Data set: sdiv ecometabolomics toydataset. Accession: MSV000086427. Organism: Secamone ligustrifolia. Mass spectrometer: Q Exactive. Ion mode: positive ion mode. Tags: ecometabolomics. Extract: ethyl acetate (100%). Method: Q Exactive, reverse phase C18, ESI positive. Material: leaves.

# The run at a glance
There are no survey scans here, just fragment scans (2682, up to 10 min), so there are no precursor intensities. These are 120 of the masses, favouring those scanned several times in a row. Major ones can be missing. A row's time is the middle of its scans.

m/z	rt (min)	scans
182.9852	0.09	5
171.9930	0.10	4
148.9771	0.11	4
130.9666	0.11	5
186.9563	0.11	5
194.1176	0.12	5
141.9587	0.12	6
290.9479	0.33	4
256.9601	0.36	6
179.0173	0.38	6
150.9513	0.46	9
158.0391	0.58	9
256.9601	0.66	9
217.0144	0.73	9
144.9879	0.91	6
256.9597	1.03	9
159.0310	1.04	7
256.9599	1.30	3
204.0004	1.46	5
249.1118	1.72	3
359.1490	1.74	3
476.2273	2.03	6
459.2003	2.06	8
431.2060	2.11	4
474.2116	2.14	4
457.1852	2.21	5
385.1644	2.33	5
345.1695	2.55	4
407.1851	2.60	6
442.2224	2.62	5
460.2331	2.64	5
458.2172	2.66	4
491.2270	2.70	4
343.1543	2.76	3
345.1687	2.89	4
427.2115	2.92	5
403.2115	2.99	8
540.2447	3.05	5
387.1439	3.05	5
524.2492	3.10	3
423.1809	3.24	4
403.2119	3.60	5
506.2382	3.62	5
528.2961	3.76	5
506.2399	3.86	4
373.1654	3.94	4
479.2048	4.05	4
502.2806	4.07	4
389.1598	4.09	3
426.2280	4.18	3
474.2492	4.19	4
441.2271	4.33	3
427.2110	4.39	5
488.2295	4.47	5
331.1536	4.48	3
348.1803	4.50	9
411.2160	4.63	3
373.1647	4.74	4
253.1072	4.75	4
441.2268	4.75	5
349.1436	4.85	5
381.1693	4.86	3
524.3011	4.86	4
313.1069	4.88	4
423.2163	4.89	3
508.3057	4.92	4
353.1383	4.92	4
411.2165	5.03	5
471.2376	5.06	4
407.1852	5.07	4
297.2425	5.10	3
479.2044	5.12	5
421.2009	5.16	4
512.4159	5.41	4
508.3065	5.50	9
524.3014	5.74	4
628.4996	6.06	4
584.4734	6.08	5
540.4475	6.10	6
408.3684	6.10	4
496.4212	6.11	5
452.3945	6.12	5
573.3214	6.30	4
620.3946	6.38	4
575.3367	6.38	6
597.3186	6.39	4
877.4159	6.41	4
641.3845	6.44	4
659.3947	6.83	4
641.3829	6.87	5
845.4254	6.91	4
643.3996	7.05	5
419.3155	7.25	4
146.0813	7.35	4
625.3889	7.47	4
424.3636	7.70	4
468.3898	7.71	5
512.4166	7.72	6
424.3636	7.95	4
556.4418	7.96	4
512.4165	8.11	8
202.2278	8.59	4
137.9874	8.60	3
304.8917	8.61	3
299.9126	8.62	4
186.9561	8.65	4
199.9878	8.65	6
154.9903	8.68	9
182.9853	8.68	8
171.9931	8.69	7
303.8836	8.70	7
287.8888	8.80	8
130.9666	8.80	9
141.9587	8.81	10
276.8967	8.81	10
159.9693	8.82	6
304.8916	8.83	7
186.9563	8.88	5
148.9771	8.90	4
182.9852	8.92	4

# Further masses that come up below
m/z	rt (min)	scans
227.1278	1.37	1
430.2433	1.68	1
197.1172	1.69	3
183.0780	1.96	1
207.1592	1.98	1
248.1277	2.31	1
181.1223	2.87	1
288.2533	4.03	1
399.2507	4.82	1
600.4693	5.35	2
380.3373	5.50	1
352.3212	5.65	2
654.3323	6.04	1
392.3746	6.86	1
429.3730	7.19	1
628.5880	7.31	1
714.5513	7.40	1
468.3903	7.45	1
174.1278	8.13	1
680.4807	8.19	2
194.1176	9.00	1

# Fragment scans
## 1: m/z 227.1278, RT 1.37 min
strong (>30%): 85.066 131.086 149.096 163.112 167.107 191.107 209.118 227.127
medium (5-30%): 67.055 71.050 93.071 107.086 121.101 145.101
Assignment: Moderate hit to 12-hydroxyjasmonic acid, O=C(O)CC1CCC(=O)C1CC=CCCO; C12H18O4 as [M+H]+. The formula is firmer than the structure. (Fatty Acyls).
Assigned peaks: 67.055 C5H7+; 71.050 C4H7O+; 85.066 C5H9O+; 93.071 C7H9+; 131.086 C10H11+; 145.101 C11H13+; 149.096 C10H13O+ loss of C2H6O3; 163.112 C11H15O+ loss of CH2O2 + H2O; 167.107 C10H15O2+ loss of C2H4O2; 191.107 C12H15O2+ loss of 2 H2O; 209.118 C12H17O3+ loss of H2O; 227.127 precursor

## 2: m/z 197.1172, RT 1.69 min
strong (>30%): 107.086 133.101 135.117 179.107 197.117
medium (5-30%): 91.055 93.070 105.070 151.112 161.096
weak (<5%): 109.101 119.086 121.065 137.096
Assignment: [M+H]+, C11H16O3, C1C(O)CC2(C)OC(=O)C=C2C1(C)C, Loliolide [level 2]. Compound class: Benzofurans.
Assigned peaks: 91.055 C7H7+; 93.070 C7H9+; 105.070 C8H9+ loss of C3H8O3; 107.086 C8H11+ loss of C3H6O3; 109.101 C8H13+ loss of C3H4O3; 119.086 C9H11+ loss of C2H6O3; 121.065 C8H9O+ loss of C3H8O2; 133.101 C10H13+ loss of CH2O2 + H2O; 135.117 C10H15+ loss of CH2O3; 137.096 C9H13O+ loss of C2H4O2; 151.112 C10H15O+ loss of CH2O2; 161.096 C11H13O+ loss of 2 H2O; 179.107 C11H15O2+ loss of H2O; 197.117 precursor

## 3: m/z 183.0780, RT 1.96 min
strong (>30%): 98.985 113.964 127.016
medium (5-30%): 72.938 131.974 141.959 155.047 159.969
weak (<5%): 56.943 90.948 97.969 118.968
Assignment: Triethyl phosphate, CCOP(=O)(OCC)OCC; C6H15O4P, [M+H]+. No standard was run. Likely class: Organic phosphoric acids and derivatives.
Assigned peaks: 98.985 H4O4P+ loss of C6H12; 127.016 C2H8O4P+ loss of C4H8; 155.047 C4H12O4P+ loss of C2H4
Ranked candidates for C6H15O4P [M+H]+: Triethyl phosphate, CCOP(=O)(OCC)OCC (0.97); other (0.03)

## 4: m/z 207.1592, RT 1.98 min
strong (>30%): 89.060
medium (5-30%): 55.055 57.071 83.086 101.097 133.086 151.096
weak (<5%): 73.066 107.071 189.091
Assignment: Triethylene glycol monobutyl ether, CCCCOCCOCCOCCO; C10H22O4, [M+H]+. No standard was run. Likely class: Organooxygen compounds.
Assigned peaks: 55.055 C4H7+; 57.071 C4H9+ from *CCCC; 83.086 C6H11+; 89.060 C4H9O2+ from *CCOCCO; 101.097 C6H13O+ from *CCOCCCC; 133.086 C6H13O3+ from *CCOCCOCCO; 151.096 C6H15O4+ from *OCCOCCOCCO
Ranked candidates for C10H22O4 [M+H]+: Triethylene glycol monobutyl ether, CCCCOCCOCCOCCO (0.96); other (0.04)

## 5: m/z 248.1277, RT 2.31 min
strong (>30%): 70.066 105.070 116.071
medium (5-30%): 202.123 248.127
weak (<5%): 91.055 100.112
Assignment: Level 2: C14H17NO3 | [M+H]+ | O=C(O)C1CCCN1C(=O)CCc1ccccc1.
Assigned peaks: 70.066 C4H8N+ pyrrolinium (proline/pyrrolidine immonium); 91.055 C7H7+ benzyl/tropylium; 105.070 C8H9+ from *CCc1ccccc1; 116.071 C5H10NO2+ from *N1CCCC1C(=O)O; 202.123 C13H16NO+ loss of CH2O2; 248.127 precursor

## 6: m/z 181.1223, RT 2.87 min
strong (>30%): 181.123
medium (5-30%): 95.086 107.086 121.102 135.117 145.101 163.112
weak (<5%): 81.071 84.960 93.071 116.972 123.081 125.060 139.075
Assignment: Neutral formula C11H16O2 ([M+H]+); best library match Dihydroactinidiolide, SMILES C12=CC(=O)OC1(C)CCCC2(C)C. (Organoheterocyclic compounds / Benzofurans).
Assigned peaks: 81.071 C6H9+; 93.071 C7H9+ loss of C4H8O2; 95.086 C7H11+ loss of C4H6O2; 107.086 C8H11+ loss of C3H6O2; 121.102 C9H13+ loss of C2H4O2; 123.081 C8H11O+ loss of C3H6O; 125.060 C7H9O2+ loss of C4H8; 135.117 C10H15+ loss of CH2O2; 139.075 C8H11O2+ loss of C3H6; 145.101 C11H13+ loss of 2 H2O; 163.112 C11H15O+ loss of H2O; 181.123 precursor

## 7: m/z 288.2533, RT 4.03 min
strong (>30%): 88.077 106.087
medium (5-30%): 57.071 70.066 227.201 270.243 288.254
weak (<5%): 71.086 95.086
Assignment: Lauryl diethanolamide, C16H33NO3, [M+H]+, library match (level 2). SMILES CCCCCCCCCCCC(=O)N(CCO)CCO Chain, branch and double-bond positions are not determined. (Fatty Acyls).
Assigned peaks: 57.071 C4H9+; 70.066 C4H8N+; 71.086 C5H11+; 88.077 C4H10NO+; 95.086 C7H11+; 106.087 C4H12NO2+; 227.201 C14H27O2+ loss of C2H7NO; 270.243 C16H32NO2+ loss of H2O; 288.254 precursor

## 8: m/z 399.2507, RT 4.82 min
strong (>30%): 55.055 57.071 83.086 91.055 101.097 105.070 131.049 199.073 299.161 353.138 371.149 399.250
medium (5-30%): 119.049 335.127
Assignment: [M+H]+ of C18H39O7P, probably Tri(butoxyethyl)phosphate, CCCCOCCOP(=O)(OCCOCCCC)OCCOCCCC.
Assigned peaks: 55.055 C4H7+; 57.071 C4H9+ from *CCCC; 83.086 C6H11+; 91.055 C7H7+; 101.097 C6H13O+ from *CCOCCCC; 105.070 C8H9+; 119.049 C8H7O+; 131.049 C9H7O+; 199.073 C6H16O5P+; 399.250 precursor
Ranked candidates for C18H39O7P [M+H]+: Tri(butoxyethyl)phosphate, CCCCOCCOP(=O)(OCCOCCCC)OCCOCCCC (0.79); tris[2-(2-methylpropoxy)ethyl] phosphate, CC(C)COCCOP(=O)(OCCOCC(C)C)OCCOCC(C)C (0.06); tris(2-butan-2-yloxyethyl) phosphate, CCC(C)OCCOP(=O)(OCCOC(C)CC)OCCOC(C)CC (0.03); other (0.12)

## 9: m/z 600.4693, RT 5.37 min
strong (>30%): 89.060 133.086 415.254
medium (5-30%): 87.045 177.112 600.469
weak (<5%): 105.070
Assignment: Likely Polidocanol, CCCCCCCCCCCCOCCOCCOCCOCCOCCOCCOCCOCCOCCO or a close isomer (C30H62O10, [M+NH4]+). Likely class: Organooxygen compounds.
Assigned peaks: 87.045 C4H7O2+; 89.060 C4H9O2+; 133.086 C6H13O3+; 177.112 C8H17O4+; 415.254 C18H39O10+; 600.469 precursor

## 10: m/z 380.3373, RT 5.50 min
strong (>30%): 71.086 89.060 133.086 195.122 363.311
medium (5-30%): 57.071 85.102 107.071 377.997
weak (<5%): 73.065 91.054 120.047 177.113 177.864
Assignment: Likely 3,6,9,12-Tetraoxatetracosan-1-ol, CCCCCCCCCCCCOCCOCCOCCOCCO or a close isomer (C20H42O5, [M+NH4]+). Likely class: Organooxygen compounds.
Assigned peaks: 57.071 C4H9+; 71.086 C5H11+; 85.102 C6H13+; 91.054 C7H7+; 107.071 C4H11O3+; 363.311 C20H43O5+ loss of NH3

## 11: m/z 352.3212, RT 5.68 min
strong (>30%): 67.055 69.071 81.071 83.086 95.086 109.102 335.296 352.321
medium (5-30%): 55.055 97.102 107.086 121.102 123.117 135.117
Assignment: A weak lead: FA 22:3, C22H38O2, [M+NH4]+.
Assigned peaks: 55.055 C4H7+; 67.055 C5H7+; 69.071 C5H9+; 81.071 C6H9+; 83.086 C6H11+; 95.086 C7H11+; 97.102 C7H13+; 107.086 C8H11+; 109.102 C8H13+; 121.102 C9H13+; 123.117 C9H15+; 135.117 C10H15+; 335.296 C22H39O2+ loss of NH3; 352.321 precursor

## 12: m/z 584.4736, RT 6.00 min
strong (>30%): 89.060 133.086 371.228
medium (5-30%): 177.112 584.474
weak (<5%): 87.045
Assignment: Tentatively CCCCCCCCCCCCCCOCCOCCOCCOCCOCCOCCOCCOCCO or a related isomer (C30H62O9, [M+NH4]+). Likely class: Organooxygen compounds.
Assigned peaks: 87.045 C4H7O2+; 89.060 C4H9O2+; 133.086 C6H13O3+; 177.112 C8H17O4+; 371.228 C16H35O9+; 584.474 precursor

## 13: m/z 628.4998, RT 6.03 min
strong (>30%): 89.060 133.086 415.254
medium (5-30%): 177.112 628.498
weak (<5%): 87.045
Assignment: Tentatively CCCCCCCCCCCCCCOCCOCCOCCOCCOCCOCCOCCOCCOCCO or a related isomer (C32H66O10, [M+NH4]+). Likely class: Organooxygen compounds.
Assigned peaks: 87.045 C4H7O2+; 89.060 C4H9O2+; 133.086 C6H13O3+; 177.112 C8H17O4+; 415.254 C18H39O10+; 628.498 precursor

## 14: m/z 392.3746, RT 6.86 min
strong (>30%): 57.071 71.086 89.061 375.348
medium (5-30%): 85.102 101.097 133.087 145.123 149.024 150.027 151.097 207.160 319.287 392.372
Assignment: Tentatively 1-[2-[2-(2-butoxyethoxy)ethoxy]ethoxy]dodecane, CCCCCCCCCCCCOCCOCCOCCOCCCC or a related isomer (C22H46O4, [M+NH4]+). Likely class: Organooxygen compounds.
Assigned peaks: 57.071 C4H9+; 71.086 C5H11+; 85.102 C6H13+; 101.097 C6H13O+; 145.123 C8H17O2+; 151.097 C6H15O4+; 207.160 C10H23O4+; 375.348 C22H47O4+ loss of NH3; 392.372 precursor

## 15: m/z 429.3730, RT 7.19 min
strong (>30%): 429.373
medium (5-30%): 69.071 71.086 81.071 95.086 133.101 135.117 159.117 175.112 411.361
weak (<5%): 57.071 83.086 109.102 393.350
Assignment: Tentatively CCC(CCC(C)C1CCC2C3C(=O)C=C4CC(O)CCC4(C)C3CCC12C)C(C)C or a related isomer (C29H48O2, [M+H]+). Likely class: Steroids and steroid derivatives.
Assigned peaks: 57.071 C4H9+; 69.071 C5H9+; 71.086 C5H11+; 81.071 C6H9+; 83.086 C6H11+; 95.086 C7H11+; 109.102 C8H13+; 133.101 C10H13+; 135.117 C10H15+; 159.117 C12H15+; 175.112 C12H15O+; 429.373 precursor
Ranked candidates for C29H48O2 [M+H]+: CCC(CCC(C)C1CCC2C3C(=O)C=C4CC(O)CCC4(C)C3CCC12C)C(C)C (0.46); Stigmastane-3,6-dione, CCC(CCC(C)C1CCC2C3CC(=O)C4CC(=O)CCC4(C)C3CCC12C)C(C)C (0.08); CCC(CCC(C)C1CCC2C3C(C=O)=C4CC(O)CCC4(C)C3CCC12C)C(C)C (0.04); CCC(CCC(C)C1CCC2C3C(=O)C(=O)C4CCCCC4(C)C3CCC12C)C(C)C (0.03); other (0.39)

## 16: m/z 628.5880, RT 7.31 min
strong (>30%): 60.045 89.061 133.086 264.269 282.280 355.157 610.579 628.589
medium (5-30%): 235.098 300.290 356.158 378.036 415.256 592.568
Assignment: A weak lead: Cer 38:0;O4, C38H77NO5, [M+H]+.
Assigned peaks: 60.045 C2H6NO+; 264.269 C18H34N+; 282.280 C18H36NO+; 592.568 C38H74NO3+ loss of 2 H2O; 610.579 C38H76NO4+ loss of H2O; 628.589 precursor

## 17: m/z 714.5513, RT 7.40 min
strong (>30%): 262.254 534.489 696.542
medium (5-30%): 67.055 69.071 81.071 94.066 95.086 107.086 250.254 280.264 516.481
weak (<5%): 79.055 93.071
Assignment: A weak lead: HexCer 34:2;O3, C40H75NO9, [M+H]+.
Assigned peaks: 67.055 C5H7+; 69.071 C5H9+; 81.071 C6H9+; 94.066 C6H8N+; 95.086 C7H11+; 107.086 C8H11+; 250.254 C17H32N+; 262.254 C18H32N+; 280.264 C18H34NO+; 516.481 C34H62NO2+; 534.489 C34H64NO3+; 696.542 C40H74NO8+ loss of H2O

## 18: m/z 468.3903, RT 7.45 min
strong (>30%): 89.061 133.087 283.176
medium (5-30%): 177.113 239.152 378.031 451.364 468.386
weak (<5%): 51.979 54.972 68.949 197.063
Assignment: Tentatively Hexaethylene glycol monododecyl ether, CCCCCCCCCCCCOCCOCCOCCOCCOCCOCCO or a related isomer (C24H50O7, [M+NH4]+). Likely class: Organooxygen compounds.
Assigned peaks: 283.176 C12H27O7+; 451.364 C24H51O7+ loss of NH3; 468.386 precursor
Ranked candidates for C24H50O7 [M+NH4]+: Hexaethylene glycol monododecyl ether, CCCCCCCCCCCCOCCOCCOCCOCCOCCOCCO (0.45); CCCCCCCCCCC(C)OCCOCCOCCOCCOCCOCCO (in silico) (0.04); CCCCCCCC(CCCC)OCCOCCOCCOCCOCCOCCO (0.03); other (0.48)

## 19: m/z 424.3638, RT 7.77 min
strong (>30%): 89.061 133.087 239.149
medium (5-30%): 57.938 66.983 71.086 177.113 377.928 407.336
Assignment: Likely Laureth-5, CCCCCCCCCCCCOCCOCCOCCOCCOCCO or a close isomer (C22H46O6, [M+NH4]+). Likely class: Organooxygen compounds.
Assigned peaks: 71.086 C5H11+; 239.149 C10H23O6+
Ranked candidates for C22H46O6 [M+NH4]+: Laureth-5, CCCCCCCCCCCCOCCOCCOCCOCCOCCO (0.28); CCCCCCCCCCC(C)OCCOCCOCCOCCOCCO (0.17); CCCCCCCCCC(CC)OCCOCCOCCOCCOCCO (0.09); CCCCCCCC(CCCC)OCCOCCOCCOCCOCCO (0.04); other (0.42)

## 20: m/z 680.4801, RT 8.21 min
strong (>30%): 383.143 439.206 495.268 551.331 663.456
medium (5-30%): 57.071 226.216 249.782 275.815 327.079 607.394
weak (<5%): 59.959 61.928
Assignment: [M+NH4]+ of C42H63O4P, probably Tris(2,4-di-tert-butylphenyl)phosphate, CC(C)(C)c1ccc(OP(=O)(Oc2ccc(C(C)(C)C)cc2C(C)(C)C)Oc2ccc(C(C)(C)C)cc2C(C)(C)C)c(C(C)(C)C)c1. Likely class: Organic phosphoric acids and derivatives.
Assigned peaks: 57.071 C4H9+ from *C(C)(C)C; 327.079 C18H16O4P+; 383.143 C22H24O4P+; 439.206 C26H32O4P+; 495.268 C30H40O4P+; 551.331 C34H48O4P+; 607.394 C38H56O4P+ loss of C4H11N; 663.456 C42H64O4P+ loss of NH3
Ranked candidates for C42H63O4P [M+NH4]+: Tris(2,4-di-tert-butylphenyl)phosphate, CC(C)(C)c1ccc(OP(=O)(Oc2ccc(C(C)(C)C)cc2C(C)(C)C)Oc2ccc(C(C)(C)C)cc2C(C)(C)C)c(C(C)(C)C)c1 (0.83); other (0.17)

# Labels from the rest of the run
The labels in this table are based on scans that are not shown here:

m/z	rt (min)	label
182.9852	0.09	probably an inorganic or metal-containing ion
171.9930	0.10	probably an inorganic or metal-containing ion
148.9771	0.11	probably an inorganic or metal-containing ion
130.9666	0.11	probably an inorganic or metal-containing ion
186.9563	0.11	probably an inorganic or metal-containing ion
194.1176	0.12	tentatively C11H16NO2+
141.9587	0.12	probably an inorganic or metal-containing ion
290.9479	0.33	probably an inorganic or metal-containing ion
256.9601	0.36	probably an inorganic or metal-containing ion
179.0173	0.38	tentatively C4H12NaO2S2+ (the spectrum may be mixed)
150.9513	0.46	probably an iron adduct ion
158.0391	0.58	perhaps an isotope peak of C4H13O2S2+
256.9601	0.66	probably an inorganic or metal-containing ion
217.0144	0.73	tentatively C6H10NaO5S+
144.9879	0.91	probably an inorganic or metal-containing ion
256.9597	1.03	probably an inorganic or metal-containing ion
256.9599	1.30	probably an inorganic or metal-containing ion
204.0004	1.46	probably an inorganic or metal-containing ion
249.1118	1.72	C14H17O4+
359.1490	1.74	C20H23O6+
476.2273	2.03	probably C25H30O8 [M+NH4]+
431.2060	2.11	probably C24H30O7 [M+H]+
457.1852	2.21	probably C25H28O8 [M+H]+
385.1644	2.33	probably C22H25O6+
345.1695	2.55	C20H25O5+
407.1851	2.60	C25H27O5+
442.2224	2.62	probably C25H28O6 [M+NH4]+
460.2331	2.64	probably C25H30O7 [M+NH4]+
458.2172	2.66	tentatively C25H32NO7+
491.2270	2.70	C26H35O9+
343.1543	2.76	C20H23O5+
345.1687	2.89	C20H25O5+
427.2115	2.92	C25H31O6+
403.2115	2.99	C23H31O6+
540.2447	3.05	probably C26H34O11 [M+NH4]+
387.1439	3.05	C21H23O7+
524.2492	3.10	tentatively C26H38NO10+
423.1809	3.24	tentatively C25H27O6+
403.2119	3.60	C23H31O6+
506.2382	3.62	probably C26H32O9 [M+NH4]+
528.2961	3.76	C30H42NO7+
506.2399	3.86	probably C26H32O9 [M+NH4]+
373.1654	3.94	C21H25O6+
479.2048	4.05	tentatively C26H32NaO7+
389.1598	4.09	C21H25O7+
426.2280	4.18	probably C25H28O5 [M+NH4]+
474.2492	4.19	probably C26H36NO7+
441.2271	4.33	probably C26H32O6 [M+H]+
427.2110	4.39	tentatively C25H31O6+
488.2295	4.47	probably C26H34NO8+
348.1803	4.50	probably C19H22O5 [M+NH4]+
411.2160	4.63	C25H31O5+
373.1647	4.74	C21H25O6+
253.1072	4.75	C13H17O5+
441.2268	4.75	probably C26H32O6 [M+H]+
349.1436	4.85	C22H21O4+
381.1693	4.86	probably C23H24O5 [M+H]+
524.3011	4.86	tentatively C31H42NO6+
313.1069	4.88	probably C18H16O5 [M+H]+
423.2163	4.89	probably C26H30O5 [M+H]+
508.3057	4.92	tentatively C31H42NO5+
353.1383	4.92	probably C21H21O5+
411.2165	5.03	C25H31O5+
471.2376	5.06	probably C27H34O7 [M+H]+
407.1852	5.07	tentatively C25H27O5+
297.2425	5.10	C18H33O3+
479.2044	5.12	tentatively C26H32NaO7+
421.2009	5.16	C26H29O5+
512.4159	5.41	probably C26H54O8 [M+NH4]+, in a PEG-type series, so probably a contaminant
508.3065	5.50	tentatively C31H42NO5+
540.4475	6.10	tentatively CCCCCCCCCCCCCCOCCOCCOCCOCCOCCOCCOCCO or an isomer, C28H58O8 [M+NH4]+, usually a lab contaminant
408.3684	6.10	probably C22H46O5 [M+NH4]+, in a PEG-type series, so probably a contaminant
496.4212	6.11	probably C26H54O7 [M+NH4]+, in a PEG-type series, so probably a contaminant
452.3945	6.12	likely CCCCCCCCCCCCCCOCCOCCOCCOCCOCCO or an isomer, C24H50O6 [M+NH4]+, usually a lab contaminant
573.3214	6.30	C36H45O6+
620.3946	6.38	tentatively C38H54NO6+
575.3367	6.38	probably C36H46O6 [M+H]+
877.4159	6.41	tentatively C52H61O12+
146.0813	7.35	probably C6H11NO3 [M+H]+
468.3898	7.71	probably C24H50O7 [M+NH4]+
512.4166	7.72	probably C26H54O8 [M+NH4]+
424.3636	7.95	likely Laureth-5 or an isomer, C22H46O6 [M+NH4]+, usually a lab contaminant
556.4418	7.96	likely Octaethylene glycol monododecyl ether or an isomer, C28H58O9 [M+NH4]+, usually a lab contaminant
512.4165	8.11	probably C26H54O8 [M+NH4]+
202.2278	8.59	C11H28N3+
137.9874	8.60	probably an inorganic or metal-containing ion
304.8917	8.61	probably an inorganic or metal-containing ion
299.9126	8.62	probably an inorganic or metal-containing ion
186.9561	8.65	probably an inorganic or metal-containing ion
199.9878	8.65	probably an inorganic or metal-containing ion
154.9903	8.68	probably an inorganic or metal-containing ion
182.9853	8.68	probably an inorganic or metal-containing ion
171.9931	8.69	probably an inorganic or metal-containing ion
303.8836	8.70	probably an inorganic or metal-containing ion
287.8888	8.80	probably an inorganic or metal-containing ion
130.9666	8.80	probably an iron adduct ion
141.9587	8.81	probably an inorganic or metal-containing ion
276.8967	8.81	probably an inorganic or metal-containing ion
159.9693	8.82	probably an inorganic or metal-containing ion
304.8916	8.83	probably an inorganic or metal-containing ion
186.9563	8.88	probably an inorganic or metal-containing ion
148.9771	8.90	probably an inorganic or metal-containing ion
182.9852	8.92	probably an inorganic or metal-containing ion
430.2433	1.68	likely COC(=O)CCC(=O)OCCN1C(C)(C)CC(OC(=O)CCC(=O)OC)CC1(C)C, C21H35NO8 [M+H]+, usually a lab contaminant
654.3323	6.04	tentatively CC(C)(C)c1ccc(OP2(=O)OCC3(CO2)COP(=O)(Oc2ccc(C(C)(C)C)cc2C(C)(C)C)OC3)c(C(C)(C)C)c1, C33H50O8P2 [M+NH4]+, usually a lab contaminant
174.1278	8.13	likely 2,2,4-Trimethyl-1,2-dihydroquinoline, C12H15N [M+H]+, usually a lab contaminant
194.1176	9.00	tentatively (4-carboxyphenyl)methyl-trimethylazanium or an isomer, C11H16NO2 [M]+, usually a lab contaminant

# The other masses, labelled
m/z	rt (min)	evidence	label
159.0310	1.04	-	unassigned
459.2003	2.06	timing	probably [M+H]+ of the molecule that gives 476.2273 (C25H30O8)
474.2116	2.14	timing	probably [M+NH4]+ of the molecule that gives 457.1852 (C25H28O8)
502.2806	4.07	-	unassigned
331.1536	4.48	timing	probably [M+H]+ of the molecule that gives 348.1803 (C19H22O5)
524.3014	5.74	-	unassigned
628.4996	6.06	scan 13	tentatively CCCCCCCCCCCCCCOCCOCCOCCOCCOCCOCCOCCOCCOCCO or an isomer, C32H66O10 [M+NH4]+, usually a lab contaminant
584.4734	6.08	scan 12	tentatively CCCCCCCCCCCCCCOCCOCCOCCOCCOCCOCCOCCOCCO or an isomer, C30H62O9 [M+NH4]+, usually a lab contaminant
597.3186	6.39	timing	probably [M+Na]+ of the molecule that gives 575.3367 (C36H46O6)
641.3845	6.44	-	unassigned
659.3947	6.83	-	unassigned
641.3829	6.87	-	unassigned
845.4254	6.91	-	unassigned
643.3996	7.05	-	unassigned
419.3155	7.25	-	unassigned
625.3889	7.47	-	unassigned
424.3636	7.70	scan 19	likely Laureth-5 or an isomer, C22H46O6 [M+NH4]+, usually a lab contaminant
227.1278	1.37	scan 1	tentatively 12-hydroxyjasmonic acid or an isomer, C12H18O4 [M+H]+
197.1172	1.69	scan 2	putatively Loliolide, C11H16O3 [M+H]+
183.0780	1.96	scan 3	Triethyl phosphate, C6H15O4P [M+H]+, usually a lab contaminant
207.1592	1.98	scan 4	Triethylene glycol monobutyl ether, C10H22O4 [M+H]+, usually a lab contaminant
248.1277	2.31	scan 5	putatively O=C(O)C1CCCN1C(=O)CCc1ccccc1, C14H17NO3 [M+H]+
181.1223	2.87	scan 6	putatively Dihydroactinidiolide, C11H16O2 [M+H]+
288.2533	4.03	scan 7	putatively Lauryl diethanolamide or an isomer, C16H33NO3 [M+H]+, usually a lab contaminant
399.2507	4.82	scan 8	likely Tri(butoxyethyl)phosphate, C18H39O7P [M+H]+, usually a lab contaminant
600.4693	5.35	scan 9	likely Polidocanol or an isomer, C30H62O10 [M+NH4]+, usually a lab contaminant
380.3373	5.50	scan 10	likely 3,6,9,12-Tetraoxatetracosan-1-ol or an isomer, C20H42O5 [M+NH4]+, usually a lab contaminant
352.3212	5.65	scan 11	tentatively FA 22:3, C22H38O2 [M+NH4]+
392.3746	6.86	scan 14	tentatively 1-[2-[2-(2-butoxyethoxy)ethoxy]ethoxy]dodecane or an isomer, C22H46O4 [M+NH4]+, usually a lab contaminant
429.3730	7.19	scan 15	tentatively CCC(CCC(C)C1CCC2C3C(=O)C=C4CC(O)CCC4(C)C3CCC12C)C(C)C or an isomer, C29H48O2 [M+H]+
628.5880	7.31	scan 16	tentatively Cer 38:0;O4, C38H77NO5 [M+H]+
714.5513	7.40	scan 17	tentatively HexCer 34:2;O3, C40H75NO9 [M+H]+
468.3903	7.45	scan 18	tentatively Hexaethylene glycol monododecyl ether or an isomer, C24H50O7 [M+NH4]+, usually a lab contaminant
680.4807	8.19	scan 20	likely Tris(2,4-di-tert-butylphenyl)phosphate, C42H63O4P [M+NH4]+, usually a lab contaminant

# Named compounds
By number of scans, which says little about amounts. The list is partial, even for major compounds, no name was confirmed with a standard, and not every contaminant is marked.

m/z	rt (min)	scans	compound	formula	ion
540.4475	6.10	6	tentatively CCCCCCCCCCCCCCOCCOCCOCCOCCOCCOCCOCCO or an isomer, usually a lab contaminant	C28H58O8	[M+NH4]+
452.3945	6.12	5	likely CCCCCCCCCCCCCCOCCOCCOCCOCCOCCO or an isomer, usually a lab contaminant	C24H50O6	[M+NH4]+
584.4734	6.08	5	tentatively CCCCCCCCCCCCCCOCCOCCOCCOCCOCCOCCOCCOCCO or an isomer, usually a lab contaminant	C30H62O9	[M+NH4]+
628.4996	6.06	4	tentatively CCCCCCCCCCCCCCOCCOCCOCCOCCOCCOCCOCCOCCOCCO or an isomer, usually a lab contaminant	C32H66O10	[M+NH4]+
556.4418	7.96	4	likely Octaethylene glycol monododecyl ether or an isomer, usually a lab contaminant	C28H58O9	[M+NH4]+
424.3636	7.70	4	likely Laureth-5 or an isomer, usually a lab contaminant	C22H46O6	[M+NH4]+
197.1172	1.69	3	putatively Loliolide	C11H16O3	[M+H]+
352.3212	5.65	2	tentatively FA 22:3	C22H38O2	[M+NH4]+
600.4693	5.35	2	likely Polidocanol or an isomer, usually a lab contaminant	C30H62O10	[M+NH4]+
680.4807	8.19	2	likely Tris(2,4-di-tert-butylphenyl)phosphate, usually a lab contaminant	C42H63O4P	[M+NH4]+
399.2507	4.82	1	likely Tri(butoxyethyl)phosphate, usually a lab contaminant	C18H39O7P	[M+H]+
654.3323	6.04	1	tentatively CC(C)(C)c1ccc(OP2(=O)OCC3(CO2)COP(=O)(Oc2ccc(C(C)(C)C)cc2C(C)(C)C)OC3)c(C(C)(C)C)c1, usually a lab contaminant	C33H50O8P2	[M+NH4]+
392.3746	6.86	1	tentatively 1-[2-[2-(2-butoxyethoxy)ethoxy]ethoxy]dodecane or an isomer, usually a lab contaminant	C22H46O4	[M+NH4]+
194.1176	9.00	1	tentatively (4-carboxyphenyl)methyl-trimethylazanium or an isomer, usually a lab contaminant	C11H16NO2	[M]+
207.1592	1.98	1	Triethylene glycol monobutyl ether, usually a lab contaminant	C10H22O4	[M+H]+
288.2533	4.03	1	putatively Lauryl diethanolamide or an isomer, usually a lab contaminant	C16H33NO3	[M+H]+
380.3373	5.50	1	likely 3,6,9,12-Tetraoxatetracosan-1-ol or an isomer, usually a lab contaminant	C20H42O5	[M+NH4]+
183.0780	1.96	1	Triethyl phosphate, usually a lab contaminant	C6H15O4P	[M+H]+
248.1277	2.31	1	putatively O=C(O)C1CCCN1C(=O)CCc1ccccc1	C14H17NO3	[M+H]+
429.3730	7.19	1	tentatively CCC(CCC(C)C1CCC2C3C(=O)C=C4CC(O)CCC4(C)C3CCC12C)C(C)C or an isomer	C29H48O2	[M+H]+
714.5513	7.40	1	tentatively HexCer 34:2;O3	C40H75NO9	[M+H]+
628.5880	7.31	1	tentatively Cer 38:0;O4	C38H77NO5	[M+H]+
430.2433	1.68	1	likely COC(=O)CCC(=O)OCCN1C(C)(C)CC(OC(=O)CCC(=O)OC)CC1(C)C, usually a lab contaminant	C21H35NO8	[M+H]+
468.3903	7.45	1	tentatively Hexaethylene glycol monododecyl ether or an isomer, usually a lab contaminant	C24H50O7	[M+NH4]+
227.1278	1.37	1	tentatively 12-hydroxyjasmonic acid or an isomer	C12H18O4	[M+H]+
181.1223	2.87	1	putatively Dihydroactinidiolide	C11H16O2	[M+H]+
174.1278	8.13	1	likely 2,2,4-Trimethyl-1,2-dihydroquinoline, usually a lab contaminant	C12H15N	[M+H]+